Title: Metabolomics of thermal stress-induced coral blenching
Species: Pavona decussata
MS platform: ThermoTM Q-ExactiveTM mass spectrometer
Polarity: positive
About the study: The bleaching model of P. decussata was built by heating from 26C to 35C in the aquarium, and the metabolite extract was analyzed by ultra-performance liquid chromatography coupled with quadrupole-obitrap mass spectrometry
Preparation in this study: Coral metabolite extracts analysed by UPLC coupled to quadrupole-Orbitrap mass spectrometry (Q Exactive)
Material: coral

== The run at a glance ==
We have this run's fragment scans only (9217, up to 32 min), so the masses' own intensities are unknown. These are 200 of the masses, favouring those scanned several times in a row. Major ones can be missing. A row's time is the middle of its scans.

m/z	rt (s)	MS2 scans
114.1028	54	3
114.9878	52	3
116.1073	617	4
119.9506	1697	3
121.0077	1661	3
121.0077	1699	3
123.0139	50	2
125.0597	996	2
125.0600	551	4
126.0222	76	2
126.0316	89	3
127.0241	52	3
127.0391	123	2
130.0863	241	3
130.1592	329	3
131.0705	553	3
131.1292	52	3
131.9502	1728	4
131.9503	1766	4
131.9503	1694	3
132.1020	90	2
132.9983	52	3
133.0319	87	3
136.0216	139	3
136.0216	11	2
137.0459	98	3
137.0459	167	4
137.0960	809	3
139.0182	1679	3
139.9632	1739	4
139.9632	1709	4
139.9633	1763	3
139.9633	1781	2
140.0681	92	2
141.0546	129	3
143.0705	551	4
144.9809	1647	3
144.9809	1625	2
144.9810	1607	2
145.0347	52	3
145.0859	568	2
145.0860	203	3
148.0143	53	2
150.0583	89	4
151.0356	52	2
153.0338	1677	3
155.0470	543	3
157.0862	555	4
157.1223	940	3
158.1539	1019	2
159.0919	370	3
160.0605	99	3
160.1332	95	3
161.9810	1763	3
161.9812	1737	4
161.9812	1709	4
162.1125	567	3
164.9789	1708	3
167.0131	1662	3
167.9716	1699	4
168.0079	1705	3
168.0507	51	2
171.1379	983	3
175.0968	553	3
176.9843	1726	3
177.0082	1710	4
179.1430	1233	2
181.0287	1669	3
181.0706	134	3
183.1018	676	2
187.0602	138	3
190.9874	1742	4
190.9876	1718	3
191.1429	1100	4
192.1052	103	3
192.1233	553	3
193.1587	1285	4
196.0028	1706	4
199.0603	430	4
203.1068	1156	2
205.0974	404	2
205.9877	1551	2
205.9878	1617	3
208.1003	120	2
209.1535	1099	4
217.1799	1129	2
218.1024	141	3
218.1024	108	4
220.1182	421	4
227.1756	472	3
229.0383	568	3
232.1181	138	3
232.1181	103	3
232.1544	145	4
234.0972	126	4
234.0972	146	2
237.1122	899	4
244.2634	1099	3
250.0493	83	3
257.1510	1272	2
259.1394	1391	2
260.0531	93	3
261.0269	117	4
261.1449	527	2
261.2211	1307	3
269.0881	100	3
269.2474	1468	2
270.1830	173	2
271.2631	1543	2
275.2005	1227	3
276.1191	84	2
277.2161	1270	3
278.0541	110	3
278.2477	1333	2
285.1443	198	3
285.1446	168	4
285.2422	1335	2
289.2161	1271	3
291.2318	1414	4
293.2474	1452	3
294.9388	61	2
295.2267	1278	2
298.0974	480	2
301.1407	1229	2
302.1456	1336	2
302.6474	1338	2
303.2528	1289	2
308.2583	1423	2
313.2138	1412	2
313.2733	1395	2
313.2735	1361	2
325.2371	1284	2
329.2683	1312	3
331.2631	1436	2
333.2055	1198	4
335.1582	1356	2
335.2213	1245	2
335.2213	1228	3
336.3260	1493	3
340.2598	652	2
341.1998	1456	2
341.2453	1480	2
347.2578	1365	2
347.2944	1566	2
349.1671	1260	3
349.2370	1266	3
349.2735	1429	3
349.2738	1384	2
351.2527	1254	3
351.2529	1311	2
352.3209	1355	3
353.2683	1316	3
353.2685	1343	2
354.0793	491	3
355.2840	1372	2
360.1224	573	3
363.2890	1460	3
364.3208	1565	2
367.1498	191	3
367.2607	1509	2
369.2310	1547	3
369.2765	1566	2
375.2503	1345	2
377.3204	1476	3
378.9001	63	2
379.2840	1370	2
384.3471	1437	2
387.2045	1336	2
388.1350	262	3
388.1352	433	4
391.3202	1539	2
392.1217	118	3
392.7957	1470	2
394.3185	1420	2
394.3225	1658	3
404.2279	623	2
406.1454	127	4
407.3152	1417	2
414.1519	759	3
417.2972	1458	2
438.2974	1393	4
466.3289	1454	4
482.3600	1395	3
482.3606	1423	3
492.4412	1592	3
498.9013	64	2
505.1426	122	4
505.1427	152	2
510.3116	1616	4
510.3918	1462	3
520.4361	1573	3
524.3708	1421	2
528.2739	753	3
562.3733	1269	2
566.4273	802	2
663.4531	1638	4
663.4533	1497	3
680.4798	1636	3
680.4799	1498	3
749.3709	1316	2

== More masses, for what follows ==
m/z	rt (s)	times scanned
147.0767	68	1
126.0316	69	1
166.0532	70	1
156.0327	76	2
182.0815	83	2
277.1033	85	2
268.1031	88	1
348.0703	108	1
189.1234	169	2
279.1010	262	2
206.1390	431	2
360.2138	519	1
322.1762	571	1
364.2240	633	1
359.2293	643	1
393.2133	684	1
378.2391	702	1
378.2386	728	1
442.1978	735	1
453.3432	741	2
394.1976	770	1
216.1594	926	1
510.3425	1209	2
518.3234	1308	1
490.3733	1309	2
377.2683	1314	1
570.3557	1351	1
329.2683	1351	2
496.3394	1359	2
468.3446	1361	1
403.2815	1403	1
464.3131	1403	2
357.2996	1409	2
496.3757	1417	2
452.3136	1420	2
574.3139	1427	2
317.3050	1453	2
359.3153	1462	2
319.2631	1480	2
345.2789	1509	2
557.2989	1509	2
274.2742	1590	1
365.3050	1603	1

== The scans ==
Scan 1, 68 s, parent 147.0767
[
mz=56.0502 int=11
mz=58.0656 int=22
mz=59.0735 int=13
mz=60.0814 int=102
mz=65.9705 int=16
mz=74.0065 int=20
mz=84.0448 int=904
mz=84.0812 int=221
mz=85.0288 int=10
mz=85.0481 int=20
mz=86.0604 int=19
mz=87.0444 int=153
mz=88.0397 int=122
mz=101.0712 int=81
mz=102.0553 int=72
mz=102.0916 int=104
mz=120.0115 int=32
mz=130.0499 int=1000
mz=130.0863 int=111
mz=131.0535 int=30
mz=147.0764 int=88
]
C5H10N2O3, seen as [M+H]+. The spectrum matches Glutamine, N=C(O)CCC(N)C(=O)O (MSI level 2). Compound class: Organic acids and derivatives / Carboxylic acids and derivatives.
Fragment ions:
- 56.0502 = C3H6N+ loss of C2H5NO3
- 84.0448 = C4H6NO+ loss of CH5NO2
- 85.0288 = C4H5O2+ loss of CH6N2O
- 101.0712 = C4H9N2O+ loss of CH2O2
- 102.0553 = C4H8NO2+ loss of CH3NO
- 130.0499 = C5H8NO3+ loss of NH3
- 147.0764 = precursor

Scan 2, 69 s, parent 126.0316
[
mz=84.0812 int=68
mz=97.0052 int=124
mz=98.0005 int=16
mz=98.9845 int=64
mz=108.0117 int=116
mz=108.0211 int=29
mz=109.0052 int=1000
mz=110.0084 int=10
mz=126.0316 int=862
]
Neutral formula C2H8NO3P ([M+H]+); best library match (2-aminoethyl)phosphonate, SMILES O=P(O)(O)CCN. (Organic acids and derivatives > Organic phosphonic acids and derivatives).
Fragment ions:
- 97.0052 = CH6O3P+ loss of CH3N
- 109.0052 = C2H6O3P+ loss of NH3
- 126.0316 = precursor

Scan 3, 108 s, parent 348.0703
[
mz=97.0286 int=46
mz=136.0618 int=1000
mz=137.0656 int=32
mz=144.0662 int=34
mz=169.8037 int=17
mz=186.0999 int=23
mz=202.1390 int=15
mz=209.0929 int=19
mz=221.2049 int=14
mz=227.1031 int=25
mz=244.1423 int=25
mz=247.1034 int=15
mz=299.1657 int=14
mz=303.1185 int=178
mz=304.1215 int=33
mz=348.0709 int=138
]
[M+H]+ of C10H14N5O7P; best candidate, uncertain: adenosine 5'-monophosphate, Nc1ncnc2c1ncn2C1OC(COP(=O)(O)O)C(O)C1O. This scan alone may not settle the call. Estimated probability 0.53.
Fragment ions:
- 97.0286 = C5H5O2+
- 136.0618 = C5H6N5+
- 348.0709 = precursor
Possible structures for C10H14N5O7P [M+H]+ (probability):
- adenosine 5'-monophosphate, Nc1ncnc2c1ncn2C1OC(COP(=O)(O)O)C(O)C1O 53%
- 2'-Adenylic acid, Nc1ncnc2c1ncn2C1OC(CO)C(O)C1OP(=O)(O)O 5%
- 3'-AMP, Nc1ncnc2c1ncn2C1OC(CO)C(OP(=O)(O)O)C1O 4%
- Alpha-adenosine monophosphate, Nc1ncnc2ncn(C3OC(COP(=O)(O)O)C(O)C3O)c12 3%
- not listed 35%

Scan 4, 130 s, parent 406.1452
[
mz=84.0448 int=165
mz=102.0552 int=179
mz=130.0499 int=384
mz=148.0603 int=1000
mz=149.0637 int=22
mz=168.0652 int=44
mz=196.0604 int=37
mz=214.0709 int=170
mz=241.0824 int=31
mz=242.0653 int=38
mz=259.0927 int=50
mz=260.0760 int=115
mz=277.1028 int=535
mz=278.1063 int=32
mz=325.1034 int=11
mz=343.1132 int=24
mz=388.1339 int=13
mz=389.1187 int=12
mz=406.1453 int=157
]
[M+H]+ of C15H23N3O10; best candidate, uncertain: H-gamma-Glu-gamma-Glu-Glu-OH, NC(CCC(=O)NC(CCC(=O)NC(CCC(=O)O)C(=O)O)C(=O)O)C(=O)O. Estimated probability 0.56. Class: Carboxylic acids and derivatives.
Fragment ions:
- 84.0448 = C4H6NO+
- 102.0552 = C4H8NO2+
- 130.0499 = C5H8NO3+
- 148.0603 = C5H10NO4+
- 168.0652 = C8H10NO3+
- 214.0709 = C9H12NO5+
- 259.0927 = C10H15N2O6+
- 260.0760 = C10H14NO7+
- 277.1028 = C10H17N2O7+
- 406.1453 = precursor
Possible structures for C15H23N3O10 [M+H]+ (probability):
- H-gamma-Glu-gamma-Glu-Glu-OH, NC(CCC(=O)NC(CCC(=O)NC(CCC(=O)O)C(=O)O)C(=O)O)C(=O)O 56%
- H-Glu-Glu-Glu-OH, NC(CCC(=O)O)C(=O)NC(CCC(=O)O)C(=O)NC(CCC(=O)O)C(=O)O 6%
- NC(CCC(=O)NC(CCC(=O)O)C(=O)NC(CCC(=O)O)C(=O)O)C(=O)O 5%
- NC(CCC(=O)O)C(=O)NC(CCC(=O)NC(CCC(=O)O)C(=O)O)C(=O)O 3%
- not listed 30%

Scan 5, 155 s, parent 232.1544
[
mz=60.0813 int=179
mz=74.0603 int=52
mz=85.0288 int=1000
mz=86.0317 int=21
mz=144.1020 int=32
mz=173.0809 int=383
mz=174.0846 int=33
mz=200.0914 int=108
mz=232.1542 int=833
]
C11H21NO4, seen as [M+H]+: CAR 4:0. The spectrum gives chain length, not branching or attachment site. Belongs to acylcarnitine.
Fragment ions:
- 60.0813 = C3H10N+
- 85.0288 = C4H5O2+
- 144.1020 = C7H14NO2+ loss of C4H8O2
- 173.0809 = C8H13O4+ loss of C3H9N
- 232.1542 = precursor

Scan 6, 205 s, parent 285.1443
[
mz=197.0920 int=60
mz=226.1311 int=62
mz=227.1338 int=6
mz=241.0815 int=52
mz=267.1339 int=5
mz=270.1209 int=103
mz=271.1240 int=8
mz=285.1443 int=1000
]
Putatively Palythene (C13H20N2O5, [M+H]+): CC=CNC1=C(OC)C(=NCC(=O)O)CC(O)(CO)C1 The isomer CCC=NC1=C(OC)C(=NCC(=O)O)CC(O)(CO)C1 fits about as well. Class: Organic acids and derivatives / Carboxylic acids and derivatives.
Fragment ions:
- 197.0920 = C9H13N2O3+ loss of C4H8O2
- 226.1311 = C11H18N2O3+•
- 241.0815 = C10H13N2O5+ loss of C3H8
- 267.1339 = C13H19N2O4+ loss of H2O
- 270.1209 = C12H18N2O5+•
- 285.1443 = precursor

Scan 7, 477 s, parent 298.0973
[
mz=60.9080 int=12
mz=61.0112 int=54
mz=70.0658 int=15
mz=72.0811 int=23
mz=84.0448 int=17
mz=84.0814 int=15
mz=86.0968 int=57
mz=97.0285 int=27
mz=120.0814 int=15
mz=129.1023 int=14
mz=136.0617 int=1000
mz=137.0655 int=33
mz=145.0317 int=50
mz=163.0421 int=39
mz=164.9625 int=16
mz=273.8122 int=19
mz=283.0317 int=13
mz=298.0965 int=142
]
[M+H]+, C11H15N5O3S, CSCC1OC(n2cnc3c(N)ncnc32)C(O)C1O, 5'-methylthioadenosine [level 2] No standard was run, so an isomer is possible. (5-deoxyribonucleosides).
Fragment ions:
- 61.0112 = C2H5S+
- 97.0285 = C5H5O2+
- 136.0617 = C5H6N5+ protonated adenine
- 145.0317 = C6H9O2S+
- 163.0421 = C6H11O3S+ from *C1OC(CSC)C(O)C1O
- 298.0965 = precursor

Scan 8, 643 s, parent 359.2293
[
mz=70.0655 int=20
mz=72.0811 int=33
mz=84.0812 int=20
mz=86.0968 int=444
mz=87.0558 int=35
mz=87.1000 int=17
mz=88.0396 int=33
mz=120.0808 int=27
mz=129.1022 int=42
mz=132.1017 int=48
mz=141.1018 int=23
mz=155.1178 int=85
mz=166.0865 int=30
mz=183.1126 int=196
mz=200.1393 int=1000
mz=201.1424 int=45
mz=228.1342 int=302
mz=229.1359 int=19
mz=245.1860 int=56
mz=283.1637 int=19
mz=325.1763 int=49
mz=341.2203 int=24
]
Tentatively Asn-Leu-Ile, CCC(C)C(NC(=O)C(CC(C)C)NC(=O)C(N)CC(N)=O)C(=O)O or a related isomer (C16H30N4O5, [M+H]+). Estimated probability 0.52. Class: Polypeptides.
Fragment ions:
- 86.0968 = C5H12N+
- 129.1022 = C6H13N2O+
- 132.1017 = C6H14NO2+
- 155.1178 = C8H15N2O+
- 183.1126 = C9H15N2O2+
- 200.1393 = C9H18N3O2+
- 228.1342 = C10H18N3O3+
- 245.1860 = C12H25N2O3+

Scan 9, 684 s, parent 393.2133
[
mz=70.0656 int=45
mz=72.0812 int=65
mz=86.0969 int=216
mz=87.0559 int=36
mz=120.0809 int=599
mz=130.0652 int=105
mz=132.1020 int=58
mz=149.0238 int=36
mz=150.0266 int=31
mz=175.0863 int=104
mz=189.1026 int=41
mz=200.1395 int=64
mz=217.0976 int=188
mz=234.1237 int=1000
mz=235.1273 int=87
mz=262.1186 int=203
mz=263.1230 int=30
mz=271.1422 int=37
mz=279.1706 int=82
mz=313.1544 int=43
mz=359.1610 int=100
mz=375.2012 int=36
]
Tentatively Asn-Phe-Leu, CC(C)CC(NC(=O)C(Cc1ccccc1)NC(=O)C(N)CC(N)=O)C(=O)O or a related isomer (C19H28N4O5, [M+H]+). Estimated probability 0.53. Class: Polypeptides.
Fragment ions:
- 70.0656 = C4H8N+
- 72.0812 = C4H10N+
- 86.0969 = C5H12N+
- 120.0809 = C8H10N+
- 130.0652 = C9H8N+
- 132.1020 = C6H14NO2+
- 175.0863 = C10H11N2O+
- 189.1026 = C11H13N2O+
- 200.1395 = C9H18N3O2+
- 217.0976 = C12H13N2O2+
- 234.1237 = C12H16N3O2+
- 262.1186 = C13H16N3O3+
- 279.1706 = C15H23N2O3+
- 313.1544 = C18H21N2O3+
Possible structures for C19H28N4O5 [M+H]+ (probability):
- Asn-Phe-Leu, CC(C)CC(NC(=O)C(Cc1ccccc1)NC(=O)C(N)CC(N)=O)C(=O)O 32%
- Asn-Phe-Ile, CCC(C)C(NC(=O)C(Cc1ccccc1)NC(=O)C(N)CC(N)=O)C(=O)O 9%
- not listed 59%

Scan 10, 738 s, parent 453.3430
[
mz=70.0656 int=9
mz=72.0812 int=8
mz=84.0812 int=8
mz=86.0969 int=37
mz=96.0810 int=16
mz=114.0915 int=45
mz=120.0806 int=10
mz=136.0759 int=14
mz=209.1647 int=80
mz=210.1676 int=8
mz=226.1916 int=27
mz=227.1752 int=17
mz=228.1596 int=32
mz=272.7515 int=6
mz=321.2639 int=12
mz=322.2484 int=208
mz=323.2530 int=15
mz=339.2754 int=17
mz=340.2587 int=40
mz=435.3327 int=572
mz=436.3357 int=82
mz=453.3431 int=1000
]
[M+H]+ of C24H44N4O4; best candidate, uncertain: O=C1CCCCCNC(=O)CCCCCNC(=O)CCCCCNC(=O)CCCCCN1. Estimated probability 0.65. Class: Lactams.
Fragment ions:
- 86.0969 = C5H12N+
- 114.0915 = C6H12NO+
- 209.1647 = C12H21N2O+
- 226.1916 = C12H24N3O+
- 228.1596 = C12H22NO3+
- 322.2484 = C18H32N3O2+
- 435.3327 = C24H43N4O3+ loss of H2O
- 453.3431 = precursor
Possible structures for C24H44N4O4 [M+H]+ (probability):
- O=C1CCCCCNC(=O)CCCCCNC(=O)CCCCCNC(=O)CCCCCN1 65%
- not listed 35%

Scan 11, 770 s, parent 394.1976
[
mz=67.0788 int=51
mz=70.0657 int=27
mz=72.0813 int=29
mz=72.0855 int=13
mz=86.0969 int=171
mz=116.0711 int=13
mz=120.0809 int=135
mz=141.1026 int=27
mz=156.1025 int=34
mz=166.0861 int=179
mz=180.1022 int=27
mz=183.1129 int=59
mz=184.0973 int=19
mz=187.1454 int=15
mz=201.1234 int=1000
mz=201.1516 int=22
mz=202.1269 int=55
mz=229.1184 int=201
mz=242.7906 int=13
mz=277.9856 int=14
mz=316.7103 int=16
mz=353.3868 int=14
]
Tentatively Asp-Ile-Phe, CCC(C)C(NC(=O)C(N)CC(=O)O)C(=O)NC(Cc1ccccc1)C(=O)O or a related isomer (C19H27N3O6, [M+H]+). Estimated probability 0.52. Class: Polypeptides.
Fragment ions:
- 86.0969 = C5H12N+
- 120.0809 = C8H10N+
- 166.0861 = C9H12NO2+
- 183.1129 = C9H15N2O2+
- 201.1234 = C9H17N2O3+
- 229.1184 = C10H17N2O4+

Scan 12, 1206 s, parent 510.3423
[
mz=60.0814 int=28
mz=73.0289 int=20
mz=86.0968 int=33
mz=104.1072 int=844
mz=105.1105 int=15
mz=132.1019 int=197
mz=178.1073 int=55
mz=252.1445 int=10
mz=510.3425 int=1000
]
Likely LDGCC 18:4, CCC=CCC=CCC=CCC=CCCCCC(=O)OCC(O)COC(OCC[N+](C)(C)C)C(=O)[O-] or a close isomer (C28H47NO7, [M+H]+). Estimated probability 0.78. Class: Fatty Acyls.
Fragment ions:
- 104.1072 = C5H14NO+
- 132.1019 = C6H14NO2+
- 178.1073 = C7H16NO4+
- 510.3425 = precursor

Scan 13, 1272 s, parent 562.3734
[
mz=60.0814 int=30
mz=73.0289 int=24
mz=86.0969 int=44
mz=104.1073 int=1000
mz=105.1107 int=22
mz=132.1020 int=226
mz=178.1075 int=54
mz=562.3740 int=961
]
Tentatively LDGCC 22:6, CCC=CCC=CCC=CCC=CCC=CCC=CCCC(=O)OCC(O)COC(OCC[N+](C)(C)C)C(=O)[O-] or a related isomer (C32H51NO7, [M+H]+). Estimated probability 0.66.
Fragment ions:
- 86.0969 = C5H12N+
- 104.1073 = C5H14NO+
- 132.1020 = C6H14NO2+
- 178.1075 = C7H16NO4+
- 562.3740 = precursor

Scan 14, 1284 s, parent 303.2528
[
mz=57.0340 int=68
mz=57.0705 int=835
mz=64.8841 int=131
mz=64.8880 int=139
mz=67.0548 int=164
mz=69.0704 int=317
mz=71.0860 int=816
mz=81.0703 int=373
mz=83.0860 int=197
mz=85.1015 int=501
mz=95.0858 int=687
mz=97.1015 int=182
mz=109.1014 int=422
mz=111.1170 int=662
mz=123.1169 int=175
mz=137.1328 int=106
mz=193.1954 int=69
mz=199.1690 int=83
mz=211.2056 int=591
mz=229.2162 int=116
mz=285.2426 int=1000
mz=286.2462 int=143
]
C17H34O4, seen as [M+H]+: MG 14:0. (monoacylglycerol).
Fragment ions:
- 57.0340 = C3H5O+
- 57.0705 = C4H9+
- 67.0548 = C5H7+
- 69.0704 = C5H9+
- 71.0860 = C5H11+
- 81.0703 = C6H9+
- 83.0860 = C6H11+
- 85.1015 = C6H13+
- 95.0858 = C7H11+
- 97.1015 = C7H13+
- 109.1014 = C8H13+
- 111.1170 = C8H15+
- 123.1169 = C9H15+
- 137.1328 = C10H17+
- 193.1954 = C14H25+
- 211.2056 = C14H27O+ loss of C3H8O3
- 229.2162 = C14H29O2+ loss of C3H6O2
- 285.2426 = C17H33O3+ loss of H2O

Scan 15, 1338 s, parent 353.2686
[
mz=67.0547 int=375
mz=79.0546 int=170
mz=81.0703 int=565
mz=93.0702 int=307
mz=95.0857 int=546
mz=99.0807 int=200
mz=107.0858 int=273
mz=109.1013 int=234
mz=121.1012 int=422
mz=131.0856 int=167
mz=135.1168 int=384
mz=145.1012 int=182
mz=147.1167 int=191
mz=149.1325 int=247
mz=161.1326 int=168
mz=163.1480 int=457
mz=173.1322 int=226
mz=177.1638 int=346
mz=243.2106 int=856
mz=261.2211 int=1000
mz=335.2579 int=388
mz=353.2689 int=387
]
A weak lead: MG 18:3, C21H36O4, [M+H]+. Estimated probability 0.56.
Fragment ions:
- 67.0547 = C5H7+
- 79.0546 = C6H7+
- 81.0703 = C6H9+
- 93.0702 = C7H9+
- 95.0857 = C7H11+
- 99.0807 = C6H11O+
- 107.0858 = C8H11+
- 109.1013 = C8H13+
- 121.1012 = C9H13+
- 131.0856 = C10H11+
- 135.1168 = C10H15+
- 145.1012 = C11H13+
- 147.1167 = C11H15+
- 149.1325 = C11H17+
- 161.1326 = C12H17+
- 163.1480 = C12H19+
- 173.1322 = C13H17+
- 177.1638 = C13H21+
- 243.2106 = C18H27+
- 261.2211 = C18H29O+ loss of C3H8O3
- 335.2579 = C21H35O3+ loss of H2O
- 353.2689 = precursor

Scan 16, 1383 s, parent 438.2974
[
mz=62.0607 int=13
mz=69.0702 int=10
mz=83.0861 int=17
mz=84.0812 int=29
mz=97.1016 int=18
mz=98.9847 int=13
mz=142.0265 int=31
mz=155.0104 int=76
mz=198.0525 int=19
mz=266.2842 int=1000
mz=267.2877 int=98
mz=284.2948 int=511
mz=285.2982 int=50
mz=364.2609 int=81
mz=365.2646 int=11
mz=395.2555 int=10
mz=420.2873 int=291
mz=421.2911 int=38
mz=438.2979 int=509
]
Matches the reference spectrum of LPE O-16:1: C21H44NO6P, ion [M+H]+. Compound class: ether lysophosphatidylethanolamine.
Fragment ions:
- 83.0861 = C6H11+
- 84.0812 = C5H10N+
- 97.1016 = C7H13+
- 98.9847 = H4O4P+
- 142.0265 = C2H9NO4P+
- 155.0104 = C3H8O5P+
- 198.0525 = C5H13NO5P+
- 266.2842 = C18H36N+
- 284.2948 = C18H38NO+
- 364.2609 = C18H39NO4P+ loss of C3H6O2
- 420.2873 = C21H43NO5P+ loss of H2O
- 438.2979 = precursor

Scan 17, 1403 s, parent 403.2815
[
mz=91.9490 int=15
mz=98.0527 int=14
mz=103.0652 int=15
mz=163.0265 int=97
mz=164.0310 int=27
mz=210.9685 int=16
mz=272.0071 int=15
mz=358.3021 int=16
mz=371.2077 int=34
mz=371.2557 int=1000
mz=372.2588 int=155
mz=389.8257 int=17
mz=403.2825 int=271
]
A weak lead: MG 20:3, C23H40O4, [M+Na]+. This ion alone may not settle the call. Estimated probability 0.84.
Fragment ions:
- 371.2557 = C22H36NaO3+ loss of CH4O
- 403.2825 = precursor

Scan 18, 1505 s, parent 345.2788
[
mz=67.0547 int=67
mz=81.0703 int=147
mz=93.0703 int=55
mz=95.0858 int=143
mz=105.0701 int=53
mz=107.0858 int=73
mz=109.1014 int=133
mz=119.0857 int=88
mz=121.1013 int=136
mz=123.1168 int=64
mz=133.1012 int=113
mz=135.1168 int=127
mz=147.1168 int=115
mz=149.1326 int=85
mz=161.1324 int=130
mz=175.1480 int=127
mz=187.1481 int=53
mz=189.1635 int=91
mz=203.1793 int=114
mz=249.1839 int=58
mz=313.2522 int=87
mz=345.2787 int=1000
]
A weak lead: FA 22:4;O methyl ester, C23H38O3, [M+H-H2O]+. Estimated probability 0.58.
Fragment ions:
- 67.0547 = C5H7+
- 81.0703 = C6H9+
- 93.0703 = C7H9+
- 95.0858 = C7H11+
- 105.0701 = C8H9+
- 107.0858 = C8H11+
- 109.1014 = C8H13+
- 119.0857 = C9H11+
- 121.1013 = C9H13+
- 123.1168 = C9H15+
- 133.1012 = C10H13+
- 135.1168 = C10H15+
- 147.1168 = C11H15+
- 149.1326 = C11H17+
- 161.1324 = C12H17+
- 175.1480 = C13H19+
- 187.1481 = C14H19+
- 189.1635 = C14H21+
- 203.1793 = C15H23+
- 313.2522 = C22H33O+ loss of CH4O
- 345.2787 = precursor

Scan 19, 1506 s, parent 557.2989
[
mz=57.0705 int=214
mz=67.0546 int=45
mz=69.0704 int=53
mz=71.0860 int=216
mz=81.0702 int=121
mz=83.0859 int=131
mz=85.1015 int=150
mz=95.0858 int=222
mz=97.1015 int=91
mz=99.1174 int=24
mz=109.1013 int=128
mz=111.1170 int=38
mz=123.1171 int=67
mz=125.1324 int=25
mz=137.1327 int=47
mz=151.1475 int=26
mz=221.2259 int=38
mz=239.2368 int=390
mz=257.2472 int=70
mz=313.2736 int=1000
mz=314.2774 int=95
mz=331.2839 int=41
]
Probably SQMG 16:0, C25H48O11S, as [M+H]+. Estimated probability 0.73.
Fragment ions:
- 57.0705 = C4H9+
- 67.0546 = C5H7+
- 69.0704 = C5H9+
- 71.0860 = C5H11+
- 81.0702 = C6H9+
- 83.0859 = C6H11+
- 85.1015 = C6H13+
- 95.0858 = C7H11+
- 97.1015 = C7H13+
- 109.1013 = C8H13+
- 123.1171 = C9H15+
- 137.1327 = C10H17+
- 239.2368 = C16H31O+
- 257.2472 = C16H33O2+
- 313.2736 = C19H37O3+
- 331.2839 = C19H39O4+

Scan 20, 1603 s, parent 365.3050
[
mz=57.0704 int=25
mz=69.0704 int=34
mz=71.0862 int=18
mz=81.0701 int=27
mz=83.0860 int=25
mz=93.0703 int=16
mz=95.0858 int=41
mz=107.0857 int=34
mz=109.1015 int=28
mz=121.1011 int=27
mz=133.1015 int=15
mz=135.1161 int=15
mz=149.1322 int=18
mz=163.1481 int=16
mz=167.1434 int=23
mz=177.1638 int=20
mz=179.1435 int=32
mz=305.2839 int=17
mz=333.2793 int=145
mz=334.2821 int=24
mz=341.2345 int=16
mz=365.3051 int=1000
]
Tentatively CCCCCc1oc(CCCCCCCCCCC(=O)OC)c(C)c1C or a related isomer (C23H40O3, [M+H]+). Estimated probability 0.51.
Fragment ions:
- 57.0704 = C4H9+
- 69.0704 = C5H9+
- 71.0862 = C5H11+
- 81.0701 = C6H9+
- 83.0860 = C6H11+
- 93.0703 = C7H9+
- 95.0858 = C7H11+
- 107.0857 = C8H11+
- 109.1015 = C8H13+
- 121.1011 = C9H13+
- 133.1015 = C10H13+
- 149.1322 = C11H17+
- 163.1481 = C12H19+
- 167.1434 = C11H19O+
- 177.1638 = C13H21+
- 179.1435 = C12H19O+
- 305.2839 = C21H37O+ loss of C2H4O2
- 333.2793 = C22H37O2+ loss of CH4O
- 365.3051 = precursor
Possible structures for C23H40O3 [M+H]+ (probability):
- CCCCCc1oc(CCCCCCCCCCC(=O)OC)c(C)c1C 41%
- not listed 59%

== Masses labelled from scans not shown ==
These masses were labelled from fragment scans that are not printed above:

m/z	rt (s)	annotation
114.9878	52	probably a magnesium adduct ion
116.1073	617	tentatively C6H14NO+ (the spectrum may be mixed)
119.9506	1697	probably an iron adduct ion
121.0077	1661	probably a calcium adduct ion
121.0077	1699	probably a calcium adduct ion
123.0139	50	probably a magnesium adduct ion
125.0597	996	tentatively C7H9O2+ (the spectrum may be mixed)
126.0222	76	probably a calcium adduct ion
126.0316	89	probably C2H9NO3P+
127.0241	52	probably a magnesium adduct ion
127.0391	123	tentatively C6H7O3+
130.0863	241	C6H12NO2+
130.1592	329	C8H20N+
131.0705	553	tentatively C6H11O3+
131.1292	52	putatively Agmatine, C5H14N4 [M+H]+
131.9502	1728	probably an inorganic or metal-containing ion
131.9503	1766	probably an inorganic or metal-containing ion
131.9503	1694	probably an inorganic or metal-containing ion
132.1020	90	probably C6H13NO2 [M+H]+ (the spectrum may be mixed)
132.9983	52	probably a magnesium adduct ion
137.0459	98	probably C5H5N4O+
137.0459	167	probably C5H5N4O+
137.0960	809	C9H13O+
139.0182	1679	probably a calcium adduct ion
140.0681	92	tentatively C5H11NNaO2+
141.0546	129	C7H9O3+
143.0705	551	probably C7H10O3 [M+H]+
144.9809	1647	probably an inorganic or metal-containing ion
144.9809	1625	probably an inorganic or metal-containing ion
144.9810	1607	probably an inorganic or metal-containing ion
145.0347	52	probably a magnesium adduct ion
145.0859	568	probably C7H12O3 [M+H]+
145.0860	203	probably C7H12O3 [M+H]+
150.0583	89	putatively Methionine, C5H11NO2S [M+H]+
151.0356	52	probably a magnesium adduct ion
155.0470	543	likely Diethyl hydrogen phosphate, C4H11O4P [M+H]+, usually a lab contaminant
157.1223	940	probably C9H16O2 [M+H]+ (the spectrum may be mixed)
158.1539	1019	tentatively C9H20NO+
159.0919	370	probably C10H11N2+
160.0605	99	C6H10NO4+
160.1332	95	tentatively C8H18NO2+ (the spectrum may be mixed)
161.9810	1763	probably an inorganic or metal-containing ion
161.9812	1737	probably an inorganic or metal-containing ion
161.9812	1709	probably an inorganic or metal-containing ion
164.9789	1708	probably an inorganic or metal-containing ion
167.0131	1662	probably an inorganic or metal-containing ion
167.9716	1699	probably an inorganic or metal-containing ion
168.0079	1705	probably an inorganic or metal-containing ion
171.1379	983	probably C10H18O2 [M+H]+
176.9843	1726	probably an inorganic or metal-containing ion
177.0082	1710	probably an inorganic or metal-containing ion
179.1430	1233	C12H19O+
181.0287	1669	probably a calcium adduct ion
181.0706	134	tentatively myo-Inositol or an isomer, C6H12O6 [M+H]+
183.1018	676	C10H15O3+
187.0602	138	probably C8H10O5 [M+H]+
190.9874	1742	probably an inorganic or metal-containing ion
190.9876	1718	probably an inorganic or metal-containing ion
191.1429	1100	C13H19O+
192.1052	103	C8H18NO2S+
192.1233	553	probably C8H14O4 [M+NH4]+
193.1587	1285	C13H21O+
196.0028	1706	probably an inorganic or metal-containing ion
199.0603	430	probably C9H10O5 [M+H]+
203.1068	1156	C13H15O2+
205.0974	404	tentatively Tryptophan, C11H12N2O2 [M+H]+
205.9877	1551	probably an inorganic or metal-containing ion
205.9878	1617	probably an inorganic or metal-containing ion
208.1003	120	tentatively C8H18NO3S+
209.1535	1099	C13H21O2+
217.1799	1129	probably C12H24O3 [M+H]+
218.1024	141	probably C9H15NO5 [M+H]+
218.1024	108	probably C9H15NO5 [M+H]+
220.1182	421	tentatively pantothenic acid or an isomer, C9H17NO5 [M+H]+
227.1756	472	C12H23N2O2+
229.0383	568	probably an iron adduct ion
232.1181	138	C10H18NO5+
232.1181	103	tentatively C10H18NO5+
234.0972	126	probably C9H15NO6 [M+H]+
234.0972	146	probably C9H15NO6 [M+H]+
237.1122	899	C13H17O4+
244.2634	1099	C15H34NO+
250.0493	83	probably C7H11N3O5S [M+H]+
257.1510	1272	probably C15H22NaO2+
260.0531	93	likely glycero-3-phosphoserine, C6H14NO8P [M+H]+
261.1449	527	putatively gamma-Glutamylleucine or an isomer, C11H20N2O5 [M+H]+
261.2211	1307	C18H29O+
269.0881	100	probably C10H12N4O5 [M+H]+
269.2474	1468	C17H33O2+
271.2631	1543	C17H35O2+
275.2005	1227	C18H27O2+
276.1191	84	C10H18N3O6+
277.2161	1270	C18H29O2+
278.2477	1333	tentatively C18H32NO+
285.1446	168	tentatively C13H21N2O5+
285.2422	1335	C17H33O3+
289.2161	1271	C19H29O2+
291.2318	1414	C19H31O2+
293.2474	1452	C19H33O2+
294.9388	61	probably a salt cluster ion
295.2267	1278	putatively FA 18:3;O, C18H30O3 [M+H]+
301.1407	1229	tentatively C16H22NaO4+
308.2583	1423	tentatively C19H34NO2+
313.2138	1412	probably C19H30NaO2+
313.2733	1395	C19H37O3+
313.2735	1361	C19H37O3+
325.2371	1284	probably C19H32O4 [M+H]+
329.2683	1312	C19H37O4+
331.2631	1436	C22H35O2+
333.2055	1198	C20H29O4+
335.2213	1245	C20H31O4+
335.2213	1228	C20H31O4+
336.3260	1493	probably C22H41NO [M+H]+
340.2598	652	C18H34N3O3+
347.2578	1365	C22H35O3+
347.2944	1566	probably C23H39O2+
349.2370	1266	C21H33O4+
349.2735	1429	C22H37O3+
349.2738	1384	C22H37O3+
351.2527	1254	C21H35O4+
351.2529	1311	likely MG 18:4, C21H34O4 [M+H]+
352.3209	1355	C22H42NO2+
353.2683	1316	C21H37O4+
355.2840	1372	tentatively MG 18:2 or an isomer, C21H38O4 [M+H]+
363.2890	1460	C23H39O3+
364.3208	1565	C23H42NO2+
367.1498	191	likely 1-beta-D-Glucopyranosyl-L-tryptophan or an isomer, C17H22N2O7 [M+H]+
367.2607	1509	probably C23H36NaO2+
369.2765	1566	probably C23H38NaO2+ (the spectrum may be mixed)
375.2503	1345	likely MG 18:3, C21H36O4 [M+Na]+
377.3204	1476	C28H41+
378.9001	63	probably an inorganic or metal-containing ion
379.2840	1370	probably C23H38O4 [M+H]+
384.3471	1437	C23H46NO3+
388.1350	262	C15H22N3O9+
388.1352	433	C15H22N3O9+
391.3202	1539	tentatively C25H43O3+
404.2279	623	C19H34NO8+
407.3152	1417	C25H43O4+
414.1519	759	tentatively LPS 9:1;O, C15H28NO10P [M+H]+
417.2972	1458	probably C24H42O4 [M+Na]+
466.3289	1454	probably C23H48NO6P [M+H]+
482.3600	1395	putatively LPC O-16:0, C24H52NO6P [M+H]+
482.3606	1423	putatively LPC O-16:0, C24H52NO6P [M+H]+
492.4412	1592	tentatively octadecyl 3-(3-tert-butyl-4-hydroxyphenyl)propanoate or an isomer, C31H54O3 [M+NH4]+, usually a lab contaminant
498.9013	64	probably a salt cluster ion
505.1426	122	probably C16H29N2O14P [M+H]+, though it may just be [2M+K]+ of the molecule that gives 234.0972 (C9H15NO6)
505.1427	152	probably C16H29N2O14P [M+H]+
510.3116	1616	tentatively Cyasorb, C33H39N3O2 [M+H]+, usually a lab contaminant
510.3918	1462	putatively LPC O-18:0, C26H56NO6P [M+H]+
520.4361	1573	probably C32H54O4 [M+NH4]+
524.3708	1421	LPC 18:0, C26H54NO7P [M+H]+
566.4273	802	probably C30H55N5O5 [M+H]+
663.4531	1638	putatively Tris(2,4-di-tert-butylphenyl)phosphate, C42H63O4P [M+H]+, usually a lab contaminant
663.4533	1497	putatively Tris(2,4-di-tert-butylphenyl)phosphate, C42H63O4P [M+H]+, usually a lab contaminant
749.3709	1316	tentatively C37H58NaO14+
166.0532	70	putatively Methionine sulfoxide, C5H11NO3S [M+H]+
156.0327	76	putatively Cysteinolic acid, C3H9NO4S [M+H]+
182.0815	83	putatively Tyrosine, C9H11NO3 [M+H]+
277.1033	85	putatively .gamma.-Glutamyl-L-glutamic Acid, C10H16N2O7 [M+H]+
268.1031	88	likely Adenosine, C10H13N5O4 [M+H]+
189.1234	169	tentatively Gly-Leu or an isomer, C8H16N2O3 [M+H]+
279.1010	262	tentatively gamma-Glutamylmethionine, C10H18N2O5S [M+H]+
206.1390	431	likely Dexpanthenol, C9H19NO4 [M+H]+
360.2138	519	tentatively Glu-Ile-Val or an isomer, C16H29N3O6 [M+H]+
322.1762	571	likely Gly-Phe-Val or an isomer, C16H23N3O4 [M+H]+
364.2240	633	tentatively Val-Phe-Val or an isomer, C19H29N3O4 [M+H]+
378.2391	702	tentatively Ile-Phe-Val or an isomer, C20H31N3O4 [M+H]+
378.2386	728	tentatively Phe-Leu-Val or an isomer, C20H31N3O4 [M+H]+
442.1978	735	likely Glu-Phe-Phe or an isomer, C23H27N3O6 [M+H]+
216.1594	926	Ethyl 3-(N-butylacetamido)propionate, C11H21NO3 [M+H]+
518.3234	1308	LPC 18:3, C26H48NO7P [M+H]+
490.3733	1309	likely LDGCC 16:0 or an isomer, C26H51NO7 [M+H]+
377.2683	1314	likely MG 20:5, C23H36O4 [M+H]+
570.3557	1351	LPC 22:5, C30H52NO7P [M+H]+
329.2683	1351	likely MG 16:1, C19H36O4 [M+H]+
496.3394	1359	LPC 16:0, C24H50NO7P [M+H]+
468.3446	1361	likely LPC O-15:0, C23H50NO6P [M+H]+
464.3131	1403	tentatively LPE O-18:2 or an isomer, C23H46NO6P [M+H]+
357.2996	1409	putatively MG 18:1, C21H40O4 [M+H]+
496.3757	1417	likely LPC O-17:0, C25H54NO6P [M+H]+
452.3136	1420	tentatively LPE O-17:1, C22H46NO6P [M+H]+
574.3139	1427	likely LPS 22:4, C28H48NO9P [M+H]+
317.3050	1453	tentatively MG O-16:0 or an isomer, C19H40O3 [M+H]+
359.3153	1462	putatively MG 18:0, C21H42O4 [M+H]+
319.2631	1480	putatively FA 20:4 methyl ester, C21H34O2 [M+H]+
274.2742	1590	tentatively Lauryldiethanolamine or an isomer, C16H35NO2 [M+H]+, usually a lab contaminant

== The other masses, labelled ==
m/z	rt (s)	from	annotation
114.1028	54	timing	probably [M+H-NH3]+ of the molecule that gives 131.1292 (putatively Agmatine)
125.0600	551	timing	probably [M+H-H2O]+ of the molecule that gives 143.0705 (C7H10O3)
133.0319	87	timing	probably [M+H-NH3]+ of the molecule that gives 150.0583 (putatively Methionine)
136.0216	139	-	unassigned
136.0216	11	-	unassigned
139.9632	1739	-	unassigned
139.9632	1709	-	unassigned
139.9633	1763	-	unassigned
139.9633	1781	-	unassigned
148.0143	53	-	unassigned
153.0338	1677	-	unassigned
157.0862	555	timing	probably [M+H-H2O]+ of the molecule that gives 192.1233 (C8H14O4)
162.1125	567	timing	probably [M+NH4]+ of the molecule that gives 145.0859 (C7H12O3)
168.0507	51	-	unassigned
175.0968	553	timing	probably [M+H]+ of the molecule that gives 192.1233 (C8H14O4)
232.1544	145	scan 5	putatively CAR 4:0, C11H21NO4 [M+H]+
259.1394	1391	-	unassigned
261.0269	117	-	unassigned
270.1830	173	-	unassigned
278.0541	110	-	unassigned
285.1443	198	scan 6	putatively Palythene or an isomer, C13H20N2O5 [M+H]+
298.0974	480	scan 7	putatively 5'-methylthioadenosine, C11H15N5O3S [M+H]+
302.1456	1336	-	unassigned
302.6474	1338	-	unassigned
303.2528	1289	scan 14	putatively MG 14:0, C17H34O4 [M+H]+
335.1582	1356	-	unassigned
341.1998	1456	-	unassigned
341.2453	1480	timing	probably [M+Na]+ of the molecule that gives 319.2631 (putatively FA 20:4 methyl ester)
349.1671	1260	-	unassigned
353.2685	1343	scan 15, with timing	probably [M+H]+ of the molecule that gives 375.2503 (likely MG 18:3)
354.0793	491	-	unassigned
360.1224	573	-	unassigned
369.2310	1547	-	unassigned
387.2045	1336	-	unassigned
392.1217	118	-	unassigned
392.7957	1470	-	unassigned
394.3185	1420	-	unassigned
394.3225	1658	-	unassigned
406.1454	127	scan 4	tentatively H-gamma-Glu-gamma-Glu-Glu-OH, C15H23N3O10 [M+H]+
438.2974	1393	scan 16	putatively LPE O-16:1, C21H44NO6P [M+H]+
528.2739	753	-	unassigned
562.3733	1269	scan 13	tentatively LDGCC 22:6 or an isomer, C32H51NO7 [M+H]+
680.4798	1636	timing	probably [M+NH4]+ of the molecule that gives 663.4531 (putatively Tris(2,4-di-tert-butylphenyl)phosphate), usually a lab contaminant
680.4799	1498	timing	probably [M+NH4]+ of the molecule that gives 663.4533 (putatively Tris(2,4-di-tert-butylphenyl)phosphate), usually a lab contaminant
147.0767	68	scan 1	putatively Glutamine, C5H10N2O3 [M+H]+
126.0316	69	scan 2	putatively (2-aminoethyl)phosphonate, C2H8NO3P [M+H]+
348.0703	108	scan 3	tentatively adenosine 5'-monophosphate, C10H14N5O7P [M+H]+
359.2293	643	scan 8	tentatively Asn-Leu-Ile or an isomer, C16H30N4O5 [M+H]+
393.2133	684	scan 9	tentatively Asn-Phe-Leu or an isomer, C19H28N4O5 [M+H]+
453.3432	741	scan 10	tentatively O=C1CCCCCNC(=O)CCCCCNC(=O)CCCCCNC(=O)CCCCCN1, C24H44N4O4 [M+H]+, usually a lab contaminant
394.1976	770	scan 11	tentatively Asp-Ile-Phe or an isomer, C19H27N3O6 [M+H]+
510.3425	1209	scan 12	likely LDGCC 18:4 or an isomer, C28H47NO7 [M+H]+
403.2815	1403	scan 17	tentatively MG 20:3, C23H40O4 [M+Na]+
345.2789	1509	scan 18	tentatively FA 22:4;O methyl ester, C23H38O3 [M+H-H2O]+
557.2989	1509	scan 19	likely SQMG 16:0, C25H48O11S [M+H]+
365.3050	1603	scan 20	tentatively CCCCCc1oc(CCCCCCCCCCC(=O)OC)c(C)c1C or an isomer, C23H40O3 [M+H]+

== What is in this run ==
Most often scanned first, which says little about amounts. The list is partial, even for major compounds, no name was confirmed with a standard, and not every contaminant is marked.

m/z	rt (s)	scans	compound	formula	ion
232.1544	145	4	putatively CAR 4:0	C11H21NO4	[M+H]+
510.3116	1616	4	tentatively Cyasorb, usually a lab contaminant	C33H39N3O2	[M+H]+
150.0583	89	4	putatively Methionine	C5H11NO2S	[M+H]+
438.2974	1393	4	putatively LPE O-16:1	C21H44NO6P	[M+H]+
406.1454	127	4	tentatively H-gamma-Glu-gamma-Glu-Glu-OH	C15H23N3O10	[M+H]+
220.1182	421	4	tentatively pantothenic acid or an isomer	C9H17NO5	[M+H]+
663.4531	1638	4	putatively Tris(2,4-di-tert-butylphenyl)phosphate, usually a lab contaminant	C42H63O4P	[M+H]+
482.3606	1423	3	putatively LPC O-16:0	C24H52NO6P	[M+H]+
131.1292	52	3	putatively Agmatine	C5H14N4	[M+H]+
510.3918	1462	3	putatively LPC O-18:0	C26H56NO6P	[M+H]+
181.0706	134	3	tentatively myo-Inositol or an isomer	C6H12O6	[M+H]+
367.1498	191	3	likely 1-beta-D-Glucopyranosyl-L-tryptophan or an isomer	C17H22N2O7	[M+H]+
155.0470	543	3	likely Diethyl hydrogen phosphate, usually a lab contaminant	C4H11O4P	[M+H]+
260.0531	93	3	likely glycero-3-phosphoserine	C6H14NO8P	[M+H]+
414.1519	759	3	tentatively LPS 9:1;O	C15H28NO10P	[M+H]+
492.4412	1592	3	tentatively octadecyl 3-(3-tert-butyl-4-hydroxyphenyl)propanoate or an isomer, usually a lab contaminant	C31H54O3	[M+NH4]+
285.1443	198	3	putatively Palythene or an isomer	C13H20N2O5	[M+H]+
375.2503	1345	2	likely MG 18:3	C21H36O4	[M+Na]+
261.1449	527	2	putatively gamma-Glutamylleucine or an isomer	C11H20N2O5	[M+H]+
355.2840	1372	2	tentatively MG 18:2 or an isomer	C21H38O4	[M+H]+
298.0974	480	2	putatively 5'-methylthioadenosine	C11H15N5O3S	[M+H]+
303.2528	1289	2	putatively MG 14:0	C17H34O4	[M+H]+
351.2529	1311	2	likely MG 18:4	C21H34O4	[M+H]+
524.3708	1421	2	LPC 18:0	C26H54NO7P	[M+H]+
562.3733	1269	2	tentatively LDGCC 22:6 or an isomer	C32H51NO7	[M+H]+
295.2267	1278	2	putatively FA 18:3;O	C18H30O3	[M+H]+
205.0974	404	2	tentatively Tryptophan	C11H12N2O2	[M+H]+
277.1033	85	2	putatively .gamma.-Glutamyl-L-glutamic Acid	C10H16N2O7	[M+H]+
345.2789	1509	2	tentatively FA 22:4;O methyl ester	C23H38O3	[M+H-H2O]+
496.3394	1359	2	LPC 16:0	C24H50NO7P	[M+H]+
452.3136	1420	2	tentatively LPE O-17:1	C22H46NO6P	[M+H]+
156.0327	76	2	putatively Cysteinolic acid	C3H9NO4S	[M+H]+
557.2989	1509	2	likely SQMG 16:0	C25H48O11S	[M+H]+
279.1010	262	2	tentatively gamma-Glutamylmethionine	C10H18N2O5S	[M+H]+
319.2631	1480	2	putatively FA 20:4 methyl ester	C21H34O2	[M+H]+
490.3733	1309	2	likely LDGCC 16:0 or an isomer	C26H51NO7	[M+H]+
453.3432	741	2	tentatively O=C1CCCCCNC(=O)CCCCCNC(=O)CCCCCNC(=O)CCCCCN1, usually a lab contaminant	C24H44N4O4	[M+H]+
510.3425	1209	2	likely LDGCC 18:4 or an isomer	C28H47NO7	[M+H]+
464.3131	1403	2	tentatively LPE O-18:2 or an isomer	C23H46NO6P	[M+H]+
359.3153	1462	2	putatively MG 18:0	C21H42O4	[M+H]+
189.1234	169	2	tentatively Gly-Leu or an isomer	C8H16N2O3	[M+H]+
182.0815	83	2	putatively Tyrosine	C9H11NO3	[M+H]+
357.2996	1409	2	putatively MG 18:1	C21H40O4	[M+H]+
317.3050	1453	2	tentatively MG O-16:0 or an isomer	C19H40O3	[M+H]+
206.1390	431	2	likely Dexpanthenol	C9H19NO4	[M+H]+
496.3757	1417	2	likely LPC O-17:0	C25H54NO6P	[M+H]+
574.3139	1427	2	likely LPS 22:4	C28H48NO9P	[M+H]+
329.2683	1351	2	likely MG 16:1	C19H36O4	[M+H]+
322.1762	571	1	likely Gly-Phe-Val or an isomer	C16H23N3O4	[M+H]+
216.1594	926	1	Ethyl 3-(N-butylacetamido)propionate	C11H21NO3	[M+H]+
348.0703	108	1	tentatively adenosine 5'-monophosphate	C10H14N5O7P	[M+H]+
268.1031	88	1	likely Adenosine	C10H13N5O4	[M+H]+
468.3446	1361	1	likely LPC O-15:0	C23H50NO6P	[M+H]+
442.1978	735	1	likely Glu-Phe-Phe or an isomer	C23H27N3O6	[M+H]+
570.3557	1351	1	LPC 22:5	C30H52NO7P	[M+H]+
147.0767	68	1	putatively Glutamine	C5H10N2O3	[M+H]+
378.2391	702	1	tentatively Ile-Phe-Val or an isomer	C20H31N3O4	[M+H]+
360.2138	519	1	tentatively Glu-Ile-Val or an isomer	C16H29N3O6	[M+H]+
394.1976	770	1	tentatively Asp-Ile-Phe or an isomer	C19H27N3O6	[M+H]+
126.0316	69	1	putatively (2-aminoethyl)phosphonate	C2H8NO3P	[M+H]+
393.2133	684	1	tentatively Asn-Phe-Leu or an isomer	C19H28N4O5	[M+H]+
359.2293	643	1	tentatively Asn-Leu-Ile or an isomer	C16H30N4O5	[M+H]+
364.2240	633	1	tentatively Val-Phe-Val or an isomer	C19H29N3O4	[M+H]+
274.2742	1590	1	tentatively Lauryldiethanolamine or an isomer, usually a lab contaminant	C16H35NO2	[M+H]+
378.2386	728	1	tentatively Phe-Leu-Val or an isomer	C20H31N3O4	[M+H]+
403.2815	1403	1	tentatively MG 20:3	C23H40O4	[M+Na]+
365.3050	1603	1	tentatively CCCCCc1oc(CCCCCCCCCCC(=O)OC)c(C)c1C or an isomer	C23H40O3	[M+H]+
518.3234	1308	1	LPC 18:3	C26H48NO7P	[M+H]+
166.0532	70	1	putatively Methionine sulfoxide	C5H11NO3S	[M+H]+
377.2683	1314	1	likely MG 20:5	C23H36O4	[M+H]+